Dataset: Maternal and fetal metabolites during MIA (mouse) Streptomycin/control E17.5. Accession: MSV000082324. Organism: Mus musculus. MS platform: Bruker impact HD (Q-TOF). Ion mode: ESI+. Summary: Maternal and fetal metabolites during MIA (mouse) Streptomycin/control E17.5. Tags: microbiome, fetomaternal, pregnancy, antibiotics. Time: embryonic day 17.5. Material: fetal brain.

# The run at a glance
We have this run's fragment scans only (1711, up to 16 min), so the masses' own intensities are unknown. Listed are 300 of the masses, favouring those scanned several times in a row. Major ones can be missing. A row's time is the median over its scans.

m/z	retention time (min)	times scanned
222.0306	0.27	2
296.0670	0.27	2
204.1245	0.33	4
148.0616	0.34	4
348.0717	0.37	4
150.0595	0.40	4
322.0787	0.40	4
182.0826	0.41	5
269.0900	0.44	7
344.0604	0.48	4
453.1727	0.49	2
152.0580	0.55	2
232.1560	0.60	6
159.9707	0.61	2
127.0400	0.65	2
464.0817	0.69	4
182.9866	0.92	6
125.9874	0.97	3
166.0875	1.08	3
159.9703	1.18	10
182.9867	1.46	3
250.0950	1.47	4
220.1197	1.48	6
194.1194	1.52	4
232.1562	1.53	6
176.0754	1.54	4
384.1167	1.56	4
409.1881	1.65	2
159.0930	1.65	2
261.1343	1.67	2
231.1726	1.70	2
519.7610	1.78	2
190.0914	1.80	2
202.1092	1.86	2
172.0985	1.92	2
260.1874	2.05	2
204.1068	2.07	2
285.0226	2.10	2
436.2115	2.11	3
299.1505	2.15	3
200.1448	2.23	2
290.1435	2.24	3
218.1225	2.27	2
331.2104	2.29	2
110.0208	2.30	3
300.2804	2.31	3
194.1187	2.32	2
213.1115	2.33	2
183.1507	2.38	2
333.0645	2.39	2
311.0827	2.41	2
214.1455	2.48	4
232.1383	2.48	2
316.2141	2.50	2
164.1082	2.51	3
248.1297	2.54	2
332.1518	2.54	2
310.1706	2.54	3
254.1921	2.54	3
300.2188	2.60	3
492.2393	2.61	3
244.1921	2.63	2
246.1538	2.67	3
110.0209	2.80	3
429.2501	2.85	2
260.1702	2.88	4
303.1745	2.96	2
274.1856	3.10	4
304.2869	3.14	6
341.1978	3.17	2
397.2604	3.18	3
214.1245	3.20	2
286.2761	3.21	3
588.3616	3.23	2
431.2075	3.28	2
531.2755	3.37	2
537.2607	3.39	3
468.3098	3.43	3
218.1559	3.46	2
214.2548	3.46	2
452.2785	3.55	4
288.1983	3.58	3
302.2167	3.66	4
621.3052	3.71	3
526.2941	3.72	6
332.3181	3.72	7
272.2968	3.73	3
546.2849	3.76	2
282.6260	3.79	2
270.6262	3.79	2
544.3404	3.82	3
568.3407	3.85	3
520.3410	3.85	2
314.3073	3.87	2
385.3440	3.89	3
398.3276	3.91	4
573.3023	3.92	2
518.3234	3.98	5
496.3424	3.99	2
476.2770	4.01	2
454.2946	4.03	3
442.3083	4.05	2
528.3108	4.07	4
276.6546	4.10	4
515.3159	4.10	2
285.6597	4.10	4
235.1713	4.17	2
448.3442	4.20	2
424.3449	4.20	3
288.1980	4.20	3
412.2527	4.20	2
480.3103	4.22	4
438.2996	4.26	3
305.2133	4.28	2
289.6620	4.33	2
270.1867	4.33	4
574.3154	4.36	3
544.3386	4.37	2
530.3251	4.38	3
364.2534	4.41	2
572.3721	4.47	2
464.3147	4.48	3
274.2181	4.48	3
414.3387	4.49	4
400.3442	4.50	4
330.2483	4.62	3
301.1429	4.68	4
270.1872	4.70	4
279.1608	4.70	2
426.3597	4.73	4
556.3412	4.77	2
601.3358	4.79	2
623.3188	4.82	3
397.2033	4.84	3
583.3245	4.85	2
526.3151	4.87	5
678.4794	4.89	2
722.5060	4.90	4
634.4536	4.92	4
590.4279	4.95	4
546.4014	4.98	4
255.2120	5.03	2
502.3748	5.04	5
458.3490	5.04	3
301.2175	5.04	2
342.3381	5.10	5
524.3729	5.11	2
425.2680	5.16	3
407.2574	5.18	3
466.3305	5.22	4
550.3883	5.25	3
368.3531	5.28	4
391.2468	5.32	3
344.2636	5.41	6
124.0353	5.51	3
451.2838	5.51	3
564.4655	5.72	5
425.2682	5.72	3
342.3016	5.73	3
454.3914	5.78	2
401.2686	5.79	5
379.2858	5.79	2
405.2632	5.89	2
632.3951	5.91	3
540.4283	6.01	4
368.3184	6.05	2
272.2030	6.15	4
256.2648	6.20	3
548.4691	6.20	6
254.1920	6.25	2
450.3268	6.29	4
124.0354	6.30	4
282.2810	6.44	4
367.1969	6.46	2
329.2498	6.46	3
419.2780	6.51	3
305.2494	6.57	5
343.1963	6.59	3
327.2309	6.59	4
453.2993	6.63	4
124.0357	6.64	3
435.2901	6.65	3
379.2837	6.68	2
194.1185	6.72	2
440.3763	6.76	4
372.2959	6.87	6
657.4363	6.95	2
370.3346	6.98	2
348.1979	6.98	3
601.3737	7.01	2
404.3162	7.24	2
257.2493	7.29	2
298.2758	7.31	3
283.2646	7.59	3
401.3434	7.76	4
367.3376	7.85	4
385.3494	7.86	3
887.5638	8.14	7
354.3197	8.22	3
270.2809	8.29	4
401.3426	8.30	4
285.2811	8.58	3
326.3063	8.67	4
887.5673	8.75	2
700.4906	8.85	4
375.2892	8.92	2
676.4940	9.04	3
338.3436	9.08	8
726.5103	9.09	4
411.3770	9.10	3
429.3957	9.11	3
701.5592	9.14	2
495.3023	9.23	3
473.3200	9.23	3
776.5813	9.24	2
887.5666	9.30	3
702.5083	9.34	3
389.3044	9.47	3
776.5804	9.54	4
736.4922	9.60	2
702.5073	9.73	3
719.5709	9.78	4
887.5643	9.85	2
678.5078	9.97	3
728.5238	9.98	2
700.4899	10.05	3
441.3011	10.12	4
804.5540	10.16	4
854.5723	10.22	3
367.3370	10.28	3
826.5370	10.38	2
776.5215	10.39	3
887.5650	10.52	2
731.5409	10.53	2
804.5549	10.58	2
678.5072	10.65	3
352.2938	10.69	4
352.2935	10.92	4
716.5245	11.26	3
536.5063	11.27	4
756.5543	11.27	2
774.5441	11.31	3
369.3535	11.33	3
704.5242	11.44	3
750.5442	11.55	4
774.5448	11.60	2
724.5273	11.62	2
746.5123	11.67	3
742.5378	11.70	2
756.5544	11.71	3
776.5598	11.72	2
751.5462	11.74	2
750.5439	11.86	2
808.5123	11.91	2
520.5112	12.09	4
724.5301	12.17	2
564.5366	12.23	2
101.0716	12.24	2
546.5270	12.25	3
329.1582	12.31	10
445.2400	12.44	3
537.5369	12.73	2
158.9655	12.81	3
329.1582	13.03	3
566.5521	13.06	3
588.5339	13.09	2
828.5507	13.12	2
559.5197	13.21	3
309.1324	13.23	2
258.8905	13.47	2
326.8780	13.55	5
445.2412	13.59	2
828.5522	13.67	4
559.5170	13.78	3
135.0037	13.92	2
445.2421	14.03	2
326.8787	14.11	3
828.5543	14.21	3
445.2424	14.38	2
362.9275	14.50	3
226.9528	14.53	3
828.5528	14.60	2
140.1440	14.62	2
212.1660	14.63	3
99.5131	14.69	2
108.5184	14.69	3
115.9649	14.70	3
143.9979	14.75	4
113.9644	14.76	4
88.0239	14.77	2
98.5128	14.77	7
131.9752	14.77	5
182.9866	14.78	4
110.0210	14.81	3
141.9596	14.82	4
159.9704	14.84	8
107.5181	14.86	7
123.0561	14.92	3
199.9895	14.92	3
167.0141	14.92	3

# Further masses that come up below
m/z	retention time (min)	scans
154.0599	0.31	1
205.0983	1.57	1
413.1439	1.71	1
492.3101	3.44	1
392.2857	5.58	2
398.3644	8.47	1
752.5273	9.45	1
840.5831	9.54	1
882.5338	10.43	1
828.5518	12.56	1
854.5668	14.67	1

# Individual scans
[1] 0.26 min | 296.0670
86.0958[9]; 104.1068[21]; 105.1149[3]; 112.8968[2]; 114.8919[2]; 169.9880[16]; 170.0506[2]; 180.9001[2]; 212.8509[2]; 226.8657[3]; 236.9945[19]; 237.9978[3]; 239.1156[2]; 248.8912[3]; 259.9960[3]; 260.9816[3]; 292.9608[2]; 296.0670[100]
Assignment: Likely Glycero-3-phosphocholine, C[N+](C)(C)CCOP(=O)([O-])OCC(O)CO (C8H20NO6P, [M+K]+). Likely class: Glycerophospholipids. This scan alone may not settle the call.
Possible structures for C8H20NO6P [M+K]+ (probability): 0.89 Glycero-3-phosphocholine, C[N+](C)(C)CCOP(=O)([O-])OCC(O)CO | 0.11 something else
Annotated peaks: m/z 86.0958 C5H12N+ | m/z 104.1068 C5H14NO+ choline | m/z 236.9945 C5H11KO6P+ (piece *CCOP(=O)([O-])OCC(O)CO) | m/z 296.0670 C8H20KNO6P+ precursor

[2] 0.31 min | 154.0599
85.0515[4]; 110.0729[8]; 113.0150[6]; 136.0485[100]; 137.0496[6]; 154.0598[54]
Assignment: Likely Creatine, CN(CC(=O)O)C(=N)N (C4H9N3O2, [M+Na]+). Likely class: Carboxylic acids and derivatives. This ion alone may not settle the call.
Annotated peaks: m/z 136.0485 C4H7N3NaO+ (loss of H2O) | m/z 154.0598 C4H9N3NaO2+ precursor

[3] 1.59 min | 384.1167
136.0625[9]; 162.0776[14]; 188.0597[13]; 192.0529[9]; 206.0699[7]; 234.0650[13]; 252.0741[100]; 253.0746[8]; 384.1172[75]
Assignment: S-N6-succinyladenosine, C14H17N5O8, [M+H]+, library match (level 2). SMILES O=C(O)CC(Nc1ncnc2c1ncn2C1OC(CO)C(O)C1O)C(=O)O. Belongs to Purine nucleosides.
Annotated peaks: m/z 136.0625 C5H6N5+ protonated adenine | m/z 192.0529 C7H6N5O2+ | m/z 252.0741 C9H10N5O4+ (piece *n1cnc2c(NC(CC(=O)O)C(=O)O)ncnc21) | m/z 384.1172 C14H18N5O8+ precursor

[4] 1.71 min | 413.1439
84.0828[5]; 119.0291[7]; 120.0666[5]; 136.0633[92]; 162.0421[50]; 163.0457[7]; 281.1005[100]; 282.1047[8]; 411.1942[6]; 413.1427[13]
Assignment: Tentative: N6-Threonylcarbamoyladenosine (C15H20N6O8, [M+H]+), CC(O)C(NC(=O)Nc1ncnc2c1ncn2C1OC(CO)C(O)C1O)C(=O)O, or a close isomer. Belongs to Purine nucleosides.
Annotated peaks: m/z 120.0666 C4H10NO3+ | m/z 136.0633 C5H6N5+ | m/z 162.0421 C6H4N5O+ | m/z 281.1005 C10H13N6O4+ | m/z 413.1427 C15H21N6O8+ precursor

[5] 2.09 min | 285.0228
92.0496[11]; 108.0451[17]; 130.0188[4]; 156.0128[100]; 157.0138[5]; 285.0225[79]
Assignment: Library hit: Sulfachloropyridazine; C10H9ClN4O2S; [M+H]+; Nc1ccc(S(=O)(=O)Nc2ccc(Cl)nn2)cc1. Alternative with the same formula: Sulfaclozine (Nc1ccc(S(=O)(=O)Nc2cncc(Cl)n2)cc1). Class: Benzenoids > Benzene and substituted derivatives.
Annotated peaks: m/z 92.0496 C6H6N+ | m/z 108.0451 C6H6NO+ | m/z 156.0128 C6H6NO2S+ | m/z 285.0225 C10H10ClN4O2S+ precursor

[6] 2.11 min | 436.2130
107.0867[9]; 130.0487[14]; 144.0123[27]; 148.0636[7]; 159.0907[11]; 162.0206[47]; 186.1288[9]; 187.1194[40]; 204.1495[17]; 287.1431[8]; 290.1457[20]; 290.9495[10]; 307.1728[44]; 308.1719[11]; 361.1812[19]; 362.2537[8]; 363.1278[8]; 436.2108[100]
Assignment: [M+H]+ of C18H33N3O7S; probably Glutamyl-S-(C8H17O)-cysteinylglycine, CCCCCCCC(O)SCC(NC(=O)CCC(N)C(=O)O)C(=O)NCC(=O)O or a near isomer. Likely class: Carboxylic acids and derivatives.
Possible structures for C18H33N3O7S [M+H]+ (probability): 0.11 Glutamyl-S-(C8H17O)-cysteinylglycine, CCCCCCCC(O)SCC(NC(=O)CCC(N)C(=O)O)C(=O)NCC(=O)O | 0.05 NC(CCC(=O)NC(CSCCCCCCCCO)C(=O)NCC(=O)O)C(=O)O (in silico) | 0.05 CCC(O)CCCCCSCC(NC(=O)CCC(N)C(=O)O)C(=O)NCC(=O)O (in silico) | 0.79 something else
Annotated peaks: m/z 107.0867 C8H11+ | m/z 144.0123 C5H6NO2S+ | m/z 186.1288 C13H16N+ | m/z 204.1495 C12H18N3+ | m/z 287.1431 C13H23N2O3S+ | m/z 361.1812 C16H29N2O5S+ (loss of C2H5NO2) | m/z 436.2108 C18H34N3O7S+ precursor

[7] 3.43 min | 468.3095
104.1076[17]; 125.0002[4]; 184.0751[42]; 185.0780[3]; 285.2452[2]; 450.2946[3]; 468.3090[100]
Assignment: Level 3: LPC 14:0 | C22H46NO7P | [M+H]+.
Annotated peaks: m/z 104.1076 C5H14NO+ | m/z 125.0002 C2H6O4P+ | m/z 184.0751 C5H15NO4P+ | m/z 285.2452 C17H33O3+ | m/z 468.3090 C22H47NO7P+ precursor

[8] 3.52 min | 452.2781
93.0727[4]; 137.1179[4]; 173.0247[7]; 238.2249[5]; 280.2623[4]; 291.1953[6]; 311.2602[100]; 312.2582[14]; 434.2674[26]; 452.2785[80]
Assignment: Level 3: LPE 16:1 | C21H42NO7P | [M+H]+.
Annotated peaks: m/z 291.1953 C18H27O3+ | m/z 311.2602 C19H35O3+ | m/z 434.2674 C21H41NO6P+ (loss of H2O) | m/z 452.2785 C21H43NO7P+ precursor

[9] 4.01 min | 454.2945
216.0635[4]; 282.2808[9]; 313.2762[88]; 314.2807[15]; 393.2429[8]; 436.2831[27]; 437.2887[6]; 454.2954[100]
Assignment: [M+H]+ of LPE 16:0, C21H44NO7P (rule-based lipid annotation).
Annotated peaks: m/z 216.0635 C5H15NO6P+ | m/z 282.2808 C18H36NO+ | m/z 313.2762 C19H37O3+ | m/z 393.2429 C19H38O6P+ (loss of C2H7NO) | m/z 436.2831 C21H43NO6P+ (loss of H2O) | m/z 454.2954 C21H45NO7P+ precursor

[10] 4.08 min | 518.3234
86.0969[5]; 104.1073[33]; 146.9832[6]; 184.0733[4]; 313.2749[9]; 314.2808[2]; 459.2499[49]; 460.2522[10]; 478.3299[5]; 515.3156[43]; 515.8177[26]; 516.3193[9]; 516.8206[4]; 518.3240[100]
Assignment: Likely the lipid LPC 16:0 (C24H50NO7P, [M+Na]+).
Annotated peaks: m/z 86.0969 C5H12N+ | m/z 104.1073 C5H14NO+ | m/z 146.9832 C2H5NaO4P+ | m/z 313.2749 C19H37O3+ | m/z 459.2499 C21H41NaO7P+ (loss of C3H9N) | m/z 518.3240 C24H50NNaO7P+ precursor

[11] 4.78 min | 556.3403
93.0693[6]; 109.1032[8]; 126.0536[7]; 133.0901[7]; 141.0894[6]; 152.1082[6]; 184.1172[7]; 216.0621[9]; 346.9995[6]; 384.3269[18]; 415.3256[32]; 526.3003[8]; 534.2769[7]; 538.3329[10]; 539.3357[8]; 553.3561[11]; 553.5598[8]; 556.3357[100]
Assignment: Level 3: LPE 24:5 | C29H50NO7P | [M+H]+.
Annotated peaks: m/z 93.0693 C7H9+ | m/z 152.1082 C9H14NO+ | m/z 384.3269 C26H42NO+ | m/z 415.3256 C27H43O3+ | m/z 538.3329 C29H49NO6P+ (loss of H2O)

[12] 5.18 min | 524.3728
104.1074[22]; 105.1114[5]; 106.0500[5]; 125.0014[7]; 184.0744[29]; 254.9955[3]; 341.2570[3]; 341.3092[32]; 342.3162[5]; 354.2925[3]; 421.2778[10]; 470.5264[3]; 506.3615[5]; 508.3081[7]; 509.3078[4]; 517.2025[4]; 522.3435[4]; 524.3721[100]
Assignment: Fragments are those of a lysophosphatidylcholine. Mass fits LPC 18:0, C26H54NO7P, as [M+H]+.
Annotated peaks: m/z 104.1074 C5H14NO+ | m/z 106.0500 C3H8NO3+ | m/z 125.0014 C2H6O4P+ | m/z 184.0744 C5H15NO4P+ | m/z 342.3162 C24H40N+ | m/z 506.3615 C26H53NO6P+ (loss of H2O) | m/z 524.3721 C26H55NO7P+ precursor

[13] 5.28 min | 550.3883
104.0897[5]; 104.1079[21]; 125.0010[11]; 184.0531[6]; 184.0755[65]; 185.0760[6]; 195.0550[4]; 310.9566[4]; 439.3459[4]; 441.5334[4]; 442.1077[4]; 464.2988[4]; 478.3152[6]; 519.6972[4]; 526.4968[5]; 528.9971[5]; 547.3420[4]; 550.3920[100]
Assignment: Lipid: LPC 20:1 (C28H56NO7P, [M+H]+).
Annotated peaks: m/z 104.1079 C5H14NO+ | m/z 125.0010 C2H6O4P+ | m/z 550.3920 C28H57NO7P+ precursor

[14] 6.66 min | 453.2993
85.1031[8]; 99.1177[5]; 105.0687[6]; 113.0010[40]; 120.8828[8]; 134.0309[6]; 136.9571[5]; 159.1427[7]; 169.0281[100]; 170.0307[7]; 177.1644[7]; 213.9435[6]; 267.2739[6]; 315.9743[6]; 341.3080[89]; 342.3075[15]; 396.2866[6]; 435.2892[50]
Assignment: [M+H]+ of C22H45O7P; a weak lead is CCCCCCCCCCCCCCCCCC(=O)OCC(O)COP(=O)(O)OC or something close to it. This scan alone may not settle the call.
Annotated peaks: m/z 99.1177 C7H15+ | m/z 113.0010 CH6O4P+ | m/z 177.1644 C13H21+ | m/z 341.3080 C21H41O3+ | m/z 435.2892 C22H44O6P+ (loss of H2O)

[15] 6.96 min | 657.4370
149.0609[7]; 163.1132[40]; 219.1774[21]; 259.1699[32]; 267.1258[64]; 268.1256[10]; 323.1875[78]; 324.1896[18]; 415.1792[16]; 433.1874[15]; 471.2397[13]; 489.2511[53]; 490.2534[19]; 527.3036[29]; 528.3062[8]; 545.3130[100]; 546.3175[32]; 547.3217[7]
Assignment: [M+H]+ of C39H60O8; a weak lead is CC(C)(C)c1cc(CCC(=O)OCC(CO)(CO)COC(=O)CCc2cc(C(C)(C)C)c(O)c(C(C)(C)C)c2)cc(C(C)(C)C)c1O or something close to it. Likely class: Benzene and substituted derivatives.
Possible structures for C39H60O8 [M+H]+ (probability): 0.36 CC(C)(C)c1cc(CCC(=O)OCC(CO)(CO)COC(=O)CCc2cc(C(C)(C)C)c(O)c(C(C)(C)C)c2)cc(C(C)(C)C)c1O | 0.04 CC(C)(C)c1cc(CCC(=O)OCC(C)(COC(=O)CCc2cc(C(C)(C)C)c(O)c(C(C)(C)C)c2)C(O)O)cc(C(C)(C)C)c1O | 0.60 something else
Annotated peaks: m/z 149.0609 C9H9O2+ | m/z 163.1132 C11H15O+ | m/z 259.1699 C17H23O2+ | m/z 267.1258 C14H19O5+ | m/z 323.1875 C18H27O5+ | m/z 415.1792 C23H27O7+ | m/z 433.1874 C23H29O8+ | m/z 471.2397 C27H35O7+ | m/z 489.2511 C27H37O8+ | m/z 527.3036 C31H43O7+ | m/z 545.3130 C31H45O8+

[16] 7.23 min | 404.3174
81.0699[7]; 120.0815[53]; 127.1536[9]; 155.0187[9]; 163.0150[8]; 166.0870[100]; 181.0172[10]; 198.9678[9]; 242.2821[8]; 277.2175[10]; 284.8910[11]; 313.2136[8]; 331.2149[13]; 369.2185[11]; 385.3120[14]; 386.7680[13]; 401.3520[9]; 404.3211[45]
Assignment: [M+H]+ of C25H41NO3; probably Phe-C16:0, CCCCCCCCCCCCCCCC(=O)NC(Cc1ccccc1)C(=O)O or a near isomer. Likely class: Carboxylic acids and derivatives.
Annotated peaks: m/z 81.0699 C6H9+ | m/z 120.0815 C8H10N+ | m/z 166.0870 C9H12NO2+ | m/z 277.2175 C18H29O2+ | m/z 404.3211 C25H42NO3+ precursor

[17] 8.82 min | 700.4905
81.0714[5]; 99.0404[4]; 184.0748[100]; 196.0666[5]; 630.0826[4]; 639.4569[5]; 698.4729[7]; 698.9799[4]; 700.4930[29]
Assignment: PC 30:3, C38H70NO8P, [M+H]+; phosphatidylcholine by its class-specific fragments. Only the total of carbons and double bonds is known.
Annotated peaks: m/z 81.0714 C6H9+ | m/z 184.0748 C5H15NO4P+ | m/z 700.4930 C38H71NO8P+ precursor

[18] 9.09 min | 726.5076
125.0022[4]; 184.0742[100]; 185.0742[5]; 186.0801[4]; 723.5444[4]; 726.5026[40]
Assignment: Fragments are those of a phosphatidylcholine. Mass fits PC 32:4, C40H72NO8P, as [M+H]+.
Annotated peaks: m/z 184.0742 C5H15NO4P+ | m/z 726.5026 C40H73NO8P+ precursor

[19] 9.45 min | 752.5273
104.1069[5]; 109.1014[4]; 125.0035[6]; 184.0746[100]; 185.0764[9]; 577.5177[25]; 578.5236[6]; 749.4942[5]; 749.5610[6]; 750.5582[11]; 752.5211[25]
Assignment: phosphatidylcholine; PC 34:5; C42H74NO8P; [M+H]+.
Annotated peaks: m/z 104.1069 C5H14NO+ | m/z 109.1014 C8H13+ | m/z 184.0746 C5H15NO4P+ | m/z 752.5211 C42H75NO8P+ precursor

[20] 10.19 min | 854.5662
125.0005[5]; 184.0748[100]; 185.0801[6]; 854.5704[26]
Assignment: [M+H]+ of PC 42:10, C50H80NO8P.
Annotated peaks: m/z 125.0005 C2H6O4P+ | m/z 184.0748 C5H15NO4P+ | m/z 854.5704 C50H81NO8P+ precursor

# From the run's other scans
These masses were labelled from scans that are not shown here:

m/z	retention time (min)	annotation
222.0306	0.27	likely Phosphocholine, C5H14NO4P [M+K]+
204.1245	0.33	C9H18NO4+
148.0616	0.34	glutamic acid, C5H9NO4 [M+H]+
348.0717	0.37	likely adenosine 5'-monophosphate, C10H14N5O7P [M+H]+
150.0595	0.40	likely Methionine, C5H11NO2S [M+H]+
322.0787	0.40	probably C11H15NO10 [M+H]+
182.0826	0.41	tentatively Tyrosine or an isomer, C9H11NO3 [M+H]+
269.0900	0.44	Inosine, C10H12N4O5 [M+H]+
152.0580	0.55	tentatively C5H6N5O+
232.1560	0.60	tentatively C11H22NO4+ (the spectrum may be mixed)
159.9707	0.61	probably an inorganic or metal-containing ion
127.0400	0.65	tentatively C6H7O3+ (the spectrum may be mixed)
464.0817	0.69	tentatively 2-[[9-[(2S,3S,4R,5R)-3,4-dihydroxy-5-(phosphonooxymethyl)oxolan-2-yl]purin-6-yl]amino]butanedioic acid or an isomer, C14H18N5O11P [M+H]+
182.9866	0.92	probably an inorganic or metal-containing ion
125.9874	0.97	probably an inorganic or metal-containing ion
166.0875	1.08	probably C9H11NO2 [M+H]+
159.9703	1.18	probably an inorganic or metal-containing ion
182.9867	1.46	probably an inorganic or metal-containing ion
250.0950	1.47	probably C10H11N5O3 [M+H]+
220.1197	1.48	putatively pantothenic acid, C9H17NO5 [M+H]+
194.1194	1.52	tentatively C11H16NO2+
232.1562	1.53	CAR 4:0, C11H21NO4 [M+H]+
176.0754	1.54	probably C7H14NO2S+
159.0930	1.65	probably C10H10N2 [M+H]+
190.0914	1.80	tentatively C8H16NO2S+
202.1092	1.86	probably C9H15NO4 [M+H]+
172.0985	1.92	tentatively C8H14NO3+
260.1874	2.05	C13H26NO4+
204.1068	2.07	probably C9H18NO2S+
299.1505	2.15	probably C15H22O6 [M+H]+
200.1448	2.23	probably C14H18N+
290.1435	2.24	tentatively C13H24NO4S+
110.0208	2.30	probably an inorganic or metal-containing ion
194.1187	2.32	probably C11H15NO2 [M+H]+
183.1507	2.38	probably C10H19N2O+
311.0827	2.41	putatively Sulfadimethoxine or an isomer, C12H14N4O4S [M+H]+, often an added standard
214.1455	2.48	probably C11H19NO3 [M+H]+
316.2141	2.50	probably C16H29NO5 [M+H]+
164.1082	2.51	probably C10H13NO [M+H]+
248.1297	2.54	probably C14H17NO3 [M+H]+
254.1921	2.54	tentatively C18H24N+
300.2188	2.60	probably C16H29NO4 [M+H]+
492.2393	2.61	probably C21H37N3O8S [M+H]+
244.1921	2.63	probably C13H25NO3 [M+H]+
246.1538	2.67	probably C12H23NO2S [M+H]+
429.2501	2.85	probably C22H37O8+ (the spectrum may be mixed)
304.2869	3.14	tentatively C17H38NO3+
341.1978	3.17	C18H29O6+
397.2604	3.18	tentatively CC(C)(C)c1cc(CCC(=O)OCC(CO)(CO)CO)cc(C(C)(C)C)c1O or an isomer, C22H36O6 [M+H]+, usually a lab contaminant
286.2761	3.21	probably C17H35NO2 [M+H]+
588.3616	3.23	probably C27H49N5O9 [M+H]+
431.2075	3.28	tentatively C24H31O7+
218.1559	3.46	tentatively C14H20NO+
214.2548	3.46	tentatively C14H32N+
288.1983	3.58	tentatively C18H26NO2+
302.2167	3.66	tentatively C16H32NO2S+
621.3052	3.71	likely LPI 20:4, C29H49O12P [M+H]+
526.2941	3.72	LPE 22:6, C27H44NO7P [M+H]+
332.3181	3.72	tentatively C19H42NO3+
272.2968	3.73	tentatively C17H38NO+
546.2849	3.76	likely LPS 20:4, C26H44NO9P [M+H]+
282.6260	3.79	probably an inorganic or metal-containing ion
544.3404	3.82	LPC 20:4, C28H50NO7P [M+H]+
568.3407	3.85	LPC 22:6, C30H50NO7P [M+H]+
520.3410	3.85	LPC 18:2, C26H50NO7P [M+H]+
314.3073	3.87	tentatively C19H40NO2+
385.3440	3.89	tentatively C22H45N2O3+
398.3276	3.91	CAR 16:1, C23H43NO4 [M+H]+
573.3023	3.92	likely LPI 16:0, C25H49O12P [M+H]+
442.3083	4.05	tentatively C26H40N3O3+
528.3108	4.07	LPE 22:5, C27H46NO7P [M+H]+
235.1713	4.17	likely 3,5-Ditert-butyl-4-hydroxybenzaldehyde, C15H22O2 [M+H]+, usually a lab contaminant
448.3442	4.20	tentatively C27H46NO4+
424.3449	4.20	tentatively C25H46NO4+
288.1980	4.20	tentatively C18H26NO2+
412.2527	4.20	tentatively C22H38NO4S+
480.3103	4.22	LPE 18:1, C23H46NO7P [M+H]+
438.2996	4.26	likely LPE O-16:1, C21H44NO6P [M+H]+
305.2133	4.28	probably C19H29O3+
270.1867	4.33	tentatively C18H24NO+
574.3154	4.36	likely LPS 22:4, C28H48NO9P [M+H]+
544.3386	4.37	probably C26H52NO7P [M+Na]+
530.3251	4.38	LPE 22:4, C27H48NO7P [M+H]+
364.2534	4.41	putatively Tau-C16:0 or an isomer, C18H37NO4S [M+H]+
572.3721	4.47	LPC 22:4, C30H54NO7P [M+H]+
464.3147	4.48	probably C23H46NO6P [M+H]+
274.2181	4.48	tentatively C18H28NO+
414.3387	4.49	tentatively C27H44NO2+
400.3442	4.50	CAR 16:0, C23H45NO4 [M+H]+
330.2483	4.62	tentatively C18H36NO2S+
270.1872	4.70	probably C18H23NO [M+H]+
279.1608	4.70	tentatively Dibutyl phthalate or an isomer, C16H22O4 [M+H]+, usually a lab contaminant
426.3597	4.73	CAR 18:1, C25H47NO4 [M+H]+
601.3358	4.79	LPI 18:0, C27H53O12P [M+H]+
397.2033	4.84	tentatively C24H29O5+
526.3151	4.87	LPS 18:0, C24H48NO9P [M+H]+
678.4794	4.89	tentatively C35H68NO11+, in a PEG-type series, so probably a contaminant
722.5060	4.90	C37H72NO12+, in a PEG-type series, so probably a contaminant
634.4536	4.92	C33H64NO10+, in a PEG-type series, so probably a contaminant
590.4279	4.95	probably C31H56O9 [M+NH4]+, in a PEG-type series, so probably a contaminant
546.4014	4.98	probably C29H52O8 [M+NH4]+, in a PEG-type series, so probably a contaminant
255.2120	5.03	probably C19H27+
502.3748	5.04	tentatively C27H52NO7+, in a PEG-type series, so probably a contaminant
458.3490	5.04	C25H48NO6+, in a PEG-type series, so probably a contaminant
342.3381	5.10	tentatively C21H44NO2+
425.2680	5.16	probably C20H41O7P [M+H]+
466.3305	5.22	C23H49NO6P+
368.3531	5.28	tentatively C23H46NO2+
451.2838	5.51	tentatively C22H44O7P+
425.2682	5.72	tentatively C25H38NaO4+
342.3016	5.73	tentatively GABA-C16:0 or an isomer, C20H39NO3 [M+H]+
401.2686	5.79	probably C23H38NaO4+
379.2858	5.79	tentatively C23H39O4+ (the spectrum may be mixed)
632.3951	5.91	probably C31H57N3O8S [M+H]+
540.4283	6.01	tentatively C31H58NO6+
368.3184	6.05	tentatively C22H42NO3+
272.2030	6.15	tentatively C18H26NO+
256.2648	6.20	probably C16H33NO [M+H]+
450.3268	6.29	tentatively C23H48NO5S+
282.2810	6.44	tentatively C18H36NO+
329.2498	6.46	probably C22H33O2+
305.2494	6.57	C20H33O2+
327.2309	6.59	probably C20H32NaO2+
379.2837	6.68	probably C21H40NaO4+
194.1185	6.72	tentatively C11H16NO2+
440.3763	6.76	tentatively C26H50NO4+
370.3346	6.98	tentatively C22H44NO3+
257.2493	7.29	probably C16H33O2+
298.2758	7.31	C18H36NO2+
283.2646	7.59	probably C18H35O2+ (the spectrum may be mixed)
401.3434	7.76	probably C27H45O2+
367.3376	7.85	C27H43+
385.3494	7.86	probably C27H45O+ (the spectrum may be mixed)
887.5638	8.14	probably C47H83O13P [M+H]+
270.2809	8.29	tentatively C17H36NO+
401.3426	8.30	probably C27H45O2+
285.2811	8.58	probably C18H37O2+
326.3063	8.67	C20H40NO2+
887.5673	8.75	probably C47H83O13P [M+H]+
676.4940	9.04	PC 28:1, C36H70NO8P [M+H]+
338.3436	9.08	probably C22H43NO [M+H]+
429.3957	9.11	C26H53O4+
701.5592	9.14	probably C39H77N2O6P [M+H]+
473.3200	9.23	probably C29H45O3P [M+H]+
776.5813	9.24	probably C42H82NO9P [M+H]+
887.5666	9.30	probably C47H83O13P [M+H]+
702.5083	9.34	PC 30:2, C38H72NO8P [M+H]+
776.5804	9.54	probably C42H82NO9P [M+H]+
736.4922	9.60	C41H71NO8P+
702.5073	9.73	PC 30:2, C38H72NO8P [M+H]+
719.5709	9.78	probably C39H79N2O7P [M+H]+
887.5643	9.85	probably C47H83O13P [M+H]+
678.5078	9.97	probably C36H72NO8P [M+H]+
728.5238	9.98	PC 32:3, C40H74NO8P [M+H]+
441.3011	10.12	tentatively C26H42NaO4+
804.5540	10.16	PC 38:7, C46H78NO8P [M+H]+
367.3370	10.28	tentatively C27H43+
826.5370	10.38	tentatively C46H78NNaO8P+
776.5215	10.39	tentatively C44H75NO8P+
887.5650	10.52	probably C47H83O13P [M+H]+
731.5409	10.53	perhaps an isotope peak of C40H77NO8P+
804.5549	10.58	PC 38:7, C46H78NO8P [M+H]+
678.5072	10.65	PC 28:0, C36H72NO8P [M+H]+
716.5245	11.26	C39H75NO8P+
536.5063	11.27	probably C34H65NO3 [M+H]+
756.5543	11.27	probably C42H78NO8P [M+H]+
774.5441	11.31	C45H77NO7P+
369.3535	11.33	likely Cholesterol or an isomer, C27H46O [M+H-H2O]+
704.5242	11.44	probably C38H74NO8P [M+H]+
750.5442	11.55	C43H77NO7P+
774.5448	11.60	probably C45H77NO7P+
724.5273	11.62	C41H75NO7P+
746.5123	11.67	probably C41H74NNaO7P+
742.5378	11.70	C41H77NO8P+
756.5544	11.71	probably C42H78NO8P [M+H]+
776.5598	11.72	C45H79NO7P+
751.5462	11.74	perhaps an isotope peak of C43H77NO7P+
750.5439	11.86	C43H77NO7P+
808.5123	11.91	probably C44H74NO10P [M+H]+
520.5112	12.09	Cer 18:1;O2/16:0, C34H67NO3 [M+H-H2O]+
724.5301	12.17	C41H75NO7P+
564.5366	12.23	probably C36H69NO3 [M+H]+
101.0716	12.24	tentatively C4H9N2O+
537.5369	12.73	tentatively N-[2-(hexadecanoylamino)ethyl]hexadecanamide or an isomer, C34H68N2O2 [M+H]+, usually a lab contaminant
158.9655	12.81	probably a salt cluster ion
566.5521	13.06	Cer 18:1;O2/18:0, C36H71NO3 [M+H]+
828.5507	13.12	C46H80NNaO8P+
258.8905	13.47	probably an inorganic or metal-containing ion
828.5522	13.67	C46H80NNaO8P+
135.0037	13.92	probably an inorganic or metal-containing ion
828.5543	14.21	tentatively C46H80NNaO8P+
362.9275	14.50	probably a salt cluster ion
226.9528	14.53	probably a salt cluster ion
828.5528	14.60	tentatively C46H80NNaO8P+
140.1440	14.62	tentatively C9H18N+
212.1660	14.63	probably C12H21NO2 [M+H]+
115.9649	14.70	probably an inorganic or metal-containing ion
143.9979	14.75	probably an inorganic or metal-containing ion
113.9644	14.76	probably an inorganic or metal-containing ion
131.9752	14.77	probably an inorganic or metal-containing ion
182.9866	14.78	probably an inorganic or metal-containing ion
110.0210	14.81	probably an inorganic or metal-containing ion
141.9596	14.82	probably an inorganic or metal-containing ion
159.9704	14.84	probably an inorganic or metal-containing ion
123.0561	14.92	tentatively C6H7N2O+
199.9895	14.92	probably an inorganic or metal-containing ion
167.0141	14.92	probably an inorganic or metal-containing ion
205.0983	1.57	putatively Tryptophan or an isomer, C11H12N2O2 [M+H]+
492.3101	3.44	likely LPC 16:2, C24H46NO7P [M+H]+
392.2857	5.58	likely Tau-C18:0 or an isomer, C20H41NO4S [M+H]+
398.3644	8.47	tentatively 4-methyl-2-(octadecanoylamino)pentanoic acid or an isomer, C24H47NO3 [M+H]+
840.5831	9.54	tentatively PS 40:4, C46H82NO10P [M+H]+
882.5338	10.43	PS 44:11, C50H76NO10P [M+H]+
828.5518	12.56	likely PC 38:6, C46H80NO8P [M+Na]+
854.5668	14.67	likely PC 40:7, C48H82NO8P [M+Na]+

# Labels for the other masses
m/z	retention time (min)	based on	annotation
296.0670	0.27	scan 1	likely Glycero-3-phosphocholine, C8H20NO6P [M+K]+
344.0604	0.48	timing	probably [M+Na]+ of the molecule that gives 322.0787 (C11H15NO10)
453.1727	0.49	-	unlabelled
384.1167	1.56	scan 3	putatively S-N6-succinyladenosine, C14H17N5O8 [M+H]+
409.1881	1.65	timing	probably [2M+H]+ of the molecule that gives 205.0983 (putatively Tryptophan or an isomer)
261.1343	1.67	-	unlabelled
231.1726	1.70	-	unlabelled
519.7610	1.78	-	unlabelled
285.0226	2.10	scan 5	putatively Sulfachloropyridazine or an isomer, C10H9ClN4O2S [M+H]+, often an added standard
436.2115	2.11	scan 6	likely Glutamyl-S-(C8H17O)-cysteinylglycine or an isomer, C18H33N3O7S [M+H]+
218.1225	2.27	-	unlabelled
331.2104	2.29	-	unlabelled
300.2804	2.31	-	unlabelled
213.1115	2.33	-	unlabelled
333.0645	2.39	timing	probably [M+Na]+ of the molecule that gives 311.0827 (putatively Sulfadimethoxine or an isomer), often an added standard
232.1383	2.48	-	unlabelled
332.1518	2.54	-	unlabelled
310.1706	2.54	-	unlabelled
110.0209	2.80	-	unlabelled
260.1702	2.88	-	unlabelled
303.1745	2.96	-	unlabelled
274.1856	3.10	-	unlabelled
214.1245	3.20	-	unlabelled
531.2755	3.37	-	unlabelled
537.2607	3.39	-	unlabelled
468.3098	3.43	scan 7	LPC 14:0, C22H46NO7P [M+H]+
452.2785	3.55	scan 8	LPE 16:1, C21H42NO7P [M+H]+
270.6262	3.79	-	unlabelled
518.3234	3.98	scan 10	likely LPC 16:0, C24H50NO7P [M+Na]+
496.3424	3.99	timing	probably [M+H]+ of the molecule that gives 518.3234 (likely LPC 16:0)
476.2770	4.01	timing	probably [M+Na]+ of the molecule that gives 454.2946 (LPE 16:0)
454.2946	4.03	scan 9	LPE 16:0, C21H44NO7P [M+H]+
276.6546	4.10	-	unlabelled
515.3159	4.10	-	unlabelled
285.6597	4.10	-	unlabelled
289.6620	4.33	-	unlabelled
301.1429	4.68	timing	probably [M+Na]+ of the molecule that gives 279.1608 (tentatively Dibutyl phthalate or an isomer), usually a lab contaminant
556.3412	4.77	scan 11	LPE 24:5, C29H50NO7P [M+H]+
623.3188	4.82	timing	probably [M+Na]+ of the molecule that gives 601.3358 (LPI 18:0)
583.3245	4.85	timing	probably [M+H-H2O]+ of the molecule that gives 601.3358 (LPI 18:0)
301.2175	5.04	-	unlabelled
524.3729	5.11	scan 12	LPC 18:0, C26H54NO7P [M+H]+
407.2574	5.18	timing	probably [M+H-H2O]+ of the molecule that gives 425.2680 (C20H41O7P)
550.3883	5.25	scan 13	LPC 20:1, C28H56NO7P [M+H]+
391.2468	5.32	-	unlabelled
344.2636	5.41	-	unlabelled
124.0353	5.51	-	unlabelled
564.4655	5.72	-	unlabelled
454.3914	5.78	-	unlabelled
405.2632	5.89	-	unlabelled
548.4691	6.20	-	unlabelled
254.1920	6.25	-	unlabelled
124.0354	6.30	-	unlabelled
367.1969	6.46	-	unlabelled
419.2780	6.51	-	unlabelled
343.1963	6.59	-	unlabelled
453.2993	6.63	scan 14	tentatively CCCCCCCCCCCCCCCCCC(=O)OCC(O)COP(=O)(O)OC or an isomer, C22H45O7P [M+H]+
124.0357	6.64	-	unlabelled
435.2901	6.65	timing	probably [M+H-H2O]+ of the molecule that gives 453.2993 (tentatively CCCCCCCCCCCCCCCCCC(=O)OCC(O)COP(=O)(O)OC or an isomer)
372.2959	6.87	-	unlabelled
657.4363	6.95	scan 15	tentatively CC(C)(C)c1cc(CCC(=O)OCC(CO)(CO)COC(=O)CCc2cc(C(C)(C)C)c(O)c(C(C)(C)C)c2)cc(C(C)(C)C)c1O or an isomer, C39H60O8 [M+H]+, usually a lab contaminant
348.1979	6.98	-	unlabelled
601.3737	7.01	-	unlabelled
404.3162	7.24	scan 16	likely Phe-C16:0 or an isomer, C25H41NO3 [M+H]+
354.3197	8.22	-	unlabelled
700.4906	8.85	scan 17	PC 30:3, C38H70NO8P [M+H]+
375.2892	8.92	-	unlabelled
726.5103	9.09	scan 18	PC 32:4, C40H72NO8P [M+H]+
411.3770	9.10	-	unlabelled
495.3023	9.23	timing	probably [M+Na]+ of the molecule that gives 473.3200 (C29H45O3P)
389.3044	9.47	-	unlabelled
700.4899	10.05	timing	probably [M+Na]+ of the molecule that gives 678.5078 (C36H72NO8P)
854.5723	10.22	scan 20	PC 42:10, C50H80NO8P [M+H]+
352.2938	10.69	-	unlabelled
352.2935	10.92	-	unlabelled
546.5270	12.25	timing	probably [M+H-H2O]+ of the molecule that gives 564.5366 (C36H69NO3)
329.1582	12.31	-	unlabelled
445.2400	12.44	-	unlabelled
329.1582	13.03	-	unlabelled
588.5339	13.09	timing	probably [M+Na]+ of the molecule that gives 566.5521 (Cer 18:1;O2/18:0)
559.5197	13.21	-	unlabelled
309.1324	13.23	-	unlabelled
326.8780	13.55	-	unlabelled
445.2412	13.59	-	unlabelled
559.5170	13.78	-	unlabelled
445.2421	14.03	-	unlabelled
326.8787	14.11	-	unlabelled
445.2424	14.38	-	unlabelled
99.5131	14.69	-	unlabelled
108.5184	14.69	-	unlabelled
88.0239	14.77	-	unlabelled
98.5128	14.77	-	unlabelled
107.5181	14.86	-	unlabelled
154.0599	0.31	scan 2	likely Creatine, C4H9N3O2 [M+Na]+
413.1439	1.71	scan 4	tentatively N6-Threonylcarbamoyladenosine or an isomer, C15H20N6O8 [M+H]+
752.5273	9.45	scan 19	PC 34:5, C42H74NO8P [M+H]+

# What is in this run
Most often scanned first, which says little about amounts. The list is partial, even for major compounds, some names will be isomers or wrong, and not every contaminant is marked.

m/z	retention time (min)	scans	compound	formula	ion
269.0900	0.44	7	Inosine	C10H12N4O5	[M+H]+
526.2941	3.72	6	LPE 22:6	C27H44NO7P	[M+H]+
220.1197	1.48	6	putatively pantothenic acid	C9H17NO5	[M+H]+
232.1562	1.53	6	CAR 4:0	C11H21NO4	[M+H]+
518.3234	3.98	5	likely LPC 16:0	C24H50NO7P	[M+Na]+
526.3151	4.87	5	LPS 18:0	C24H48NO9P	[M+H]+
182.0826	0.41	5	tentatively Tyrosine or an isomer	C9H11NO3	[M+H]+
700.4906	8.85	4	PC 30:3	C38H70NO8P	[M+H]+
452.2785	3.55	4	LPE 16:1	C21H42NO7P	[M+H]+
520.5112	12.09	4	Cer 18:1;O2/16:0	C34H67NO3	[M+H-H2O]+
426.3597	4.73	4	CAR 18:1	C25H47NO4	[M+H]+
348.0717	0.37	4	likely adenosine 5'-monophosphate	C10H14N5O7P	[M+H]+
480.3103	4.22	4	LPE 18:1	C23H46NO7P	[M+H]+
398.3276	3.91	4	CAR 16:1	C23H43NO4	[M+H]+
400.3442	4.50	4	CAR 16:0	C23H45NO4	[M+H]+
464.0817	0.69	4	tentatively 2-[[9-[(2S,3S,4R,5R)-3,4-dihydroxy-5-(phosphonooxymethyl)oxolan-2-yl]purin-6-yl]amino]butanedioic acid or an isomer	C14H18N5O11P	[M+H]+
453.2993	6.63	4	tentatively CCCCCCCCCCCCCCCCCC(=O)OCC(O)COP(=O)(O)OC or an isomer	C22H45O7P	[M+H]+
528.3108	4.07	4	LPE 22:5	C27H46NO7P	[M+H]+
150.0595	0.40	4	likely Methionine	C5H11NO2S	[M+H]+
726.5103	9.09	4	PC 32:4	C40H72NO8P	[M+H]+
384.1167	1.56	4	putatively S-N6-succinyladenosine	C14H17N5O8	[M+H]+
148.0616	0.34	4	glutamic acid	C5H9NO4	[M+H]+
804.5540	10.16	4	PC 38:7	C46H78NO8P	[M+H]+
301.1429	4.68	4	tentatively Dibutyl phthalate or an isomer, usually a lab contaminant	C16H22O4	probably [M+Na]+
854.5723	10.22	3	PC 42:10	C50H80NO8P	[M+H]+
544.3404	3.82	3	LPC 20:4	C28H50NO7P	[M+H]+
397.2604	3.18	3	tentatively CC(C)(C)c1cc(CCC(=O)OCC(CO)(CO)CO)cc(C(C)(C)C)c1O or an isomer, usually a lab contaminant	C22H36O6	[M+H]+
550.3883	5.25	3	LPC 20:1	C28H56NO7P	[M+H]+
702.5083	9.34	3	PC 30:2	C38H72NO8P	[M+H]+
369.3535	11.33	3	likely Cholesterol or an isomer	C27H46O	[M+H-H2O]+
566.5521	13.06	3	Cer 18:1;O2/18:0	C36H71NO3	[M+H]+
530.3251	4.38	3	LPE 22:4	C27H48NO7P	[M+H]+
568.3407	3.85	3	LPC 22:6	C30H50NO7P	[M+H]+
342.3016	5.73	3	tentatively GABA-C16:0 or an isomer	C20H39NO3	[M+H]+
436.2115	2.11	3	likely Glutamyl-S-(C8H17O)-cysteinylglycine or an isomer	C18H33N3O7S	[M+H]+
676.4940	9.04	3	PC 28:1	C36H70NO8P	[M+H]+
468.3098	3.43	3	LPC 14:0	C22H46NO7P	[M+H]+
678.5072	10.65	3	PC 28:0	C36H72NO8P	[M+H]+
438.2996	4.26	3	likely LPE O-16:1	C21H44NO6P	[M+H]+
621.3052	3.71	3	likely LPI 20:4	C29H49O12P	[M+H]+
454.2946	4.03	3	LPE 16:0	C21H44NO7P	[M+H]+
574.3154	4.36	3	likely LPS 22:4	C28H48NO9P	[M+H]+
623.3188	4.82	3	LPI 18:0	C27H53O12P	probably [M+Na]+
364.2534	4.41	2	putatively Tau-C16:0 or an isomer	C18H37NO4S	[M+H]+
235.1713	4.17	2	likely 3,5-Ditert-butyl-4-hydroxybenzaldehyde, usually a lab contaminant	C15H22O2	[M+H]+
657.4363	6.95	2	tentatively CC(C)(C)c1cc(CCC(=O)OCC(CO)(CO)COC(=O)CCc2cc(C(C)(C)C)c(O)c(C(C)(C)C)c2)cc(C(C)(C)C)c1O or an isomer, usually a lab contaminant	C39H60O8	[M+H]+
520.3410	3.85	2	LPC 18:2	C26H50NO7P	[M+H]+
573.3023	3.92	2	likely LPI 16:0	C25H49O12P	[M+H]+
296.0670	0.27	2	likely Glycero-3-phosphocholine	C8H20NO6P	[M+K]+
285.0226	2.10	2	putatively Sulfachloropyridazine or an isomer, often an added standard	C10H9ClN4O2S	[M+H]+
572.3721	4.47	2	LPC 22:4	C30H54NO7P	[M+H]+
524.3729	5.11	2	LPC 18:0	C26H54NO7P	[M+H]+
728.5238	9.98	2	PC 32:3	C40H74NO8P	[M+H]+
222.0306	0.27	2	likely Phosphocholine	C5H14NO4P	[M+K]+
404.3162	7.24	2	likely Phe-C16:0 or an isomer	C25H41NO3	[M+H]+
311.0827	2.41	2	putatively Sulfadimethoxine or an isomer, often an added standard	C12H14N4O4S	[M+H]+
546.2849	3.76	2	likely LPS 20:4	C26H44NO9P	[M+H]+
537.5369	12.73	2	tentatively N-[2-(hexadecanoylamino)ethyl]hexadecanamide or an isomer, usually a lab contaminant	C34H68N2O2	[M+H]+
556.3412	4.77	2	LPE 24:5	C29H50NO7P	[M+H]+
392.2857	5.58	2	likely Tau-C18:0 or an isomer	C20H41NO4S	[M+H]+
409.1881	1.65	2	putatively Tryptophan or an isomer	C11H12N2O2	probably [2M+H]+
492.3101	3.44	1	likely LPC 16:2	C24H46NO7P	[M+H]+
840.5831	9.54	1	tentatively PS 40:4	C46H82NO10P	[M+H]+
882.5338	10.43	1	PS 44:11	C50H76NO10P	[M+H]+
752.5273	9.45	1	PC 34:5	C42H74NO8P	[M+H]+
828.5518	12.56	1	likely PC 38:6	C46H80NO8P	[M+Na]+
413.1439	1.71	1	tentatively N6-Threonylcarbamoyladenosine or an isomer	C15H20N6O8	[M+H]+
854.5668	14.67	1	likely PC 40:7	C48H82NO8P	[M+Na]+
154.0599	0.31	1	likely Creatine	C4H9N3O2	[M+Na]+
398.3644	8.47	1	tentatively 4-methyl-2-(octadecanoylamino)pentanoic acid or an isomer	C24H47NO3	[M+H]+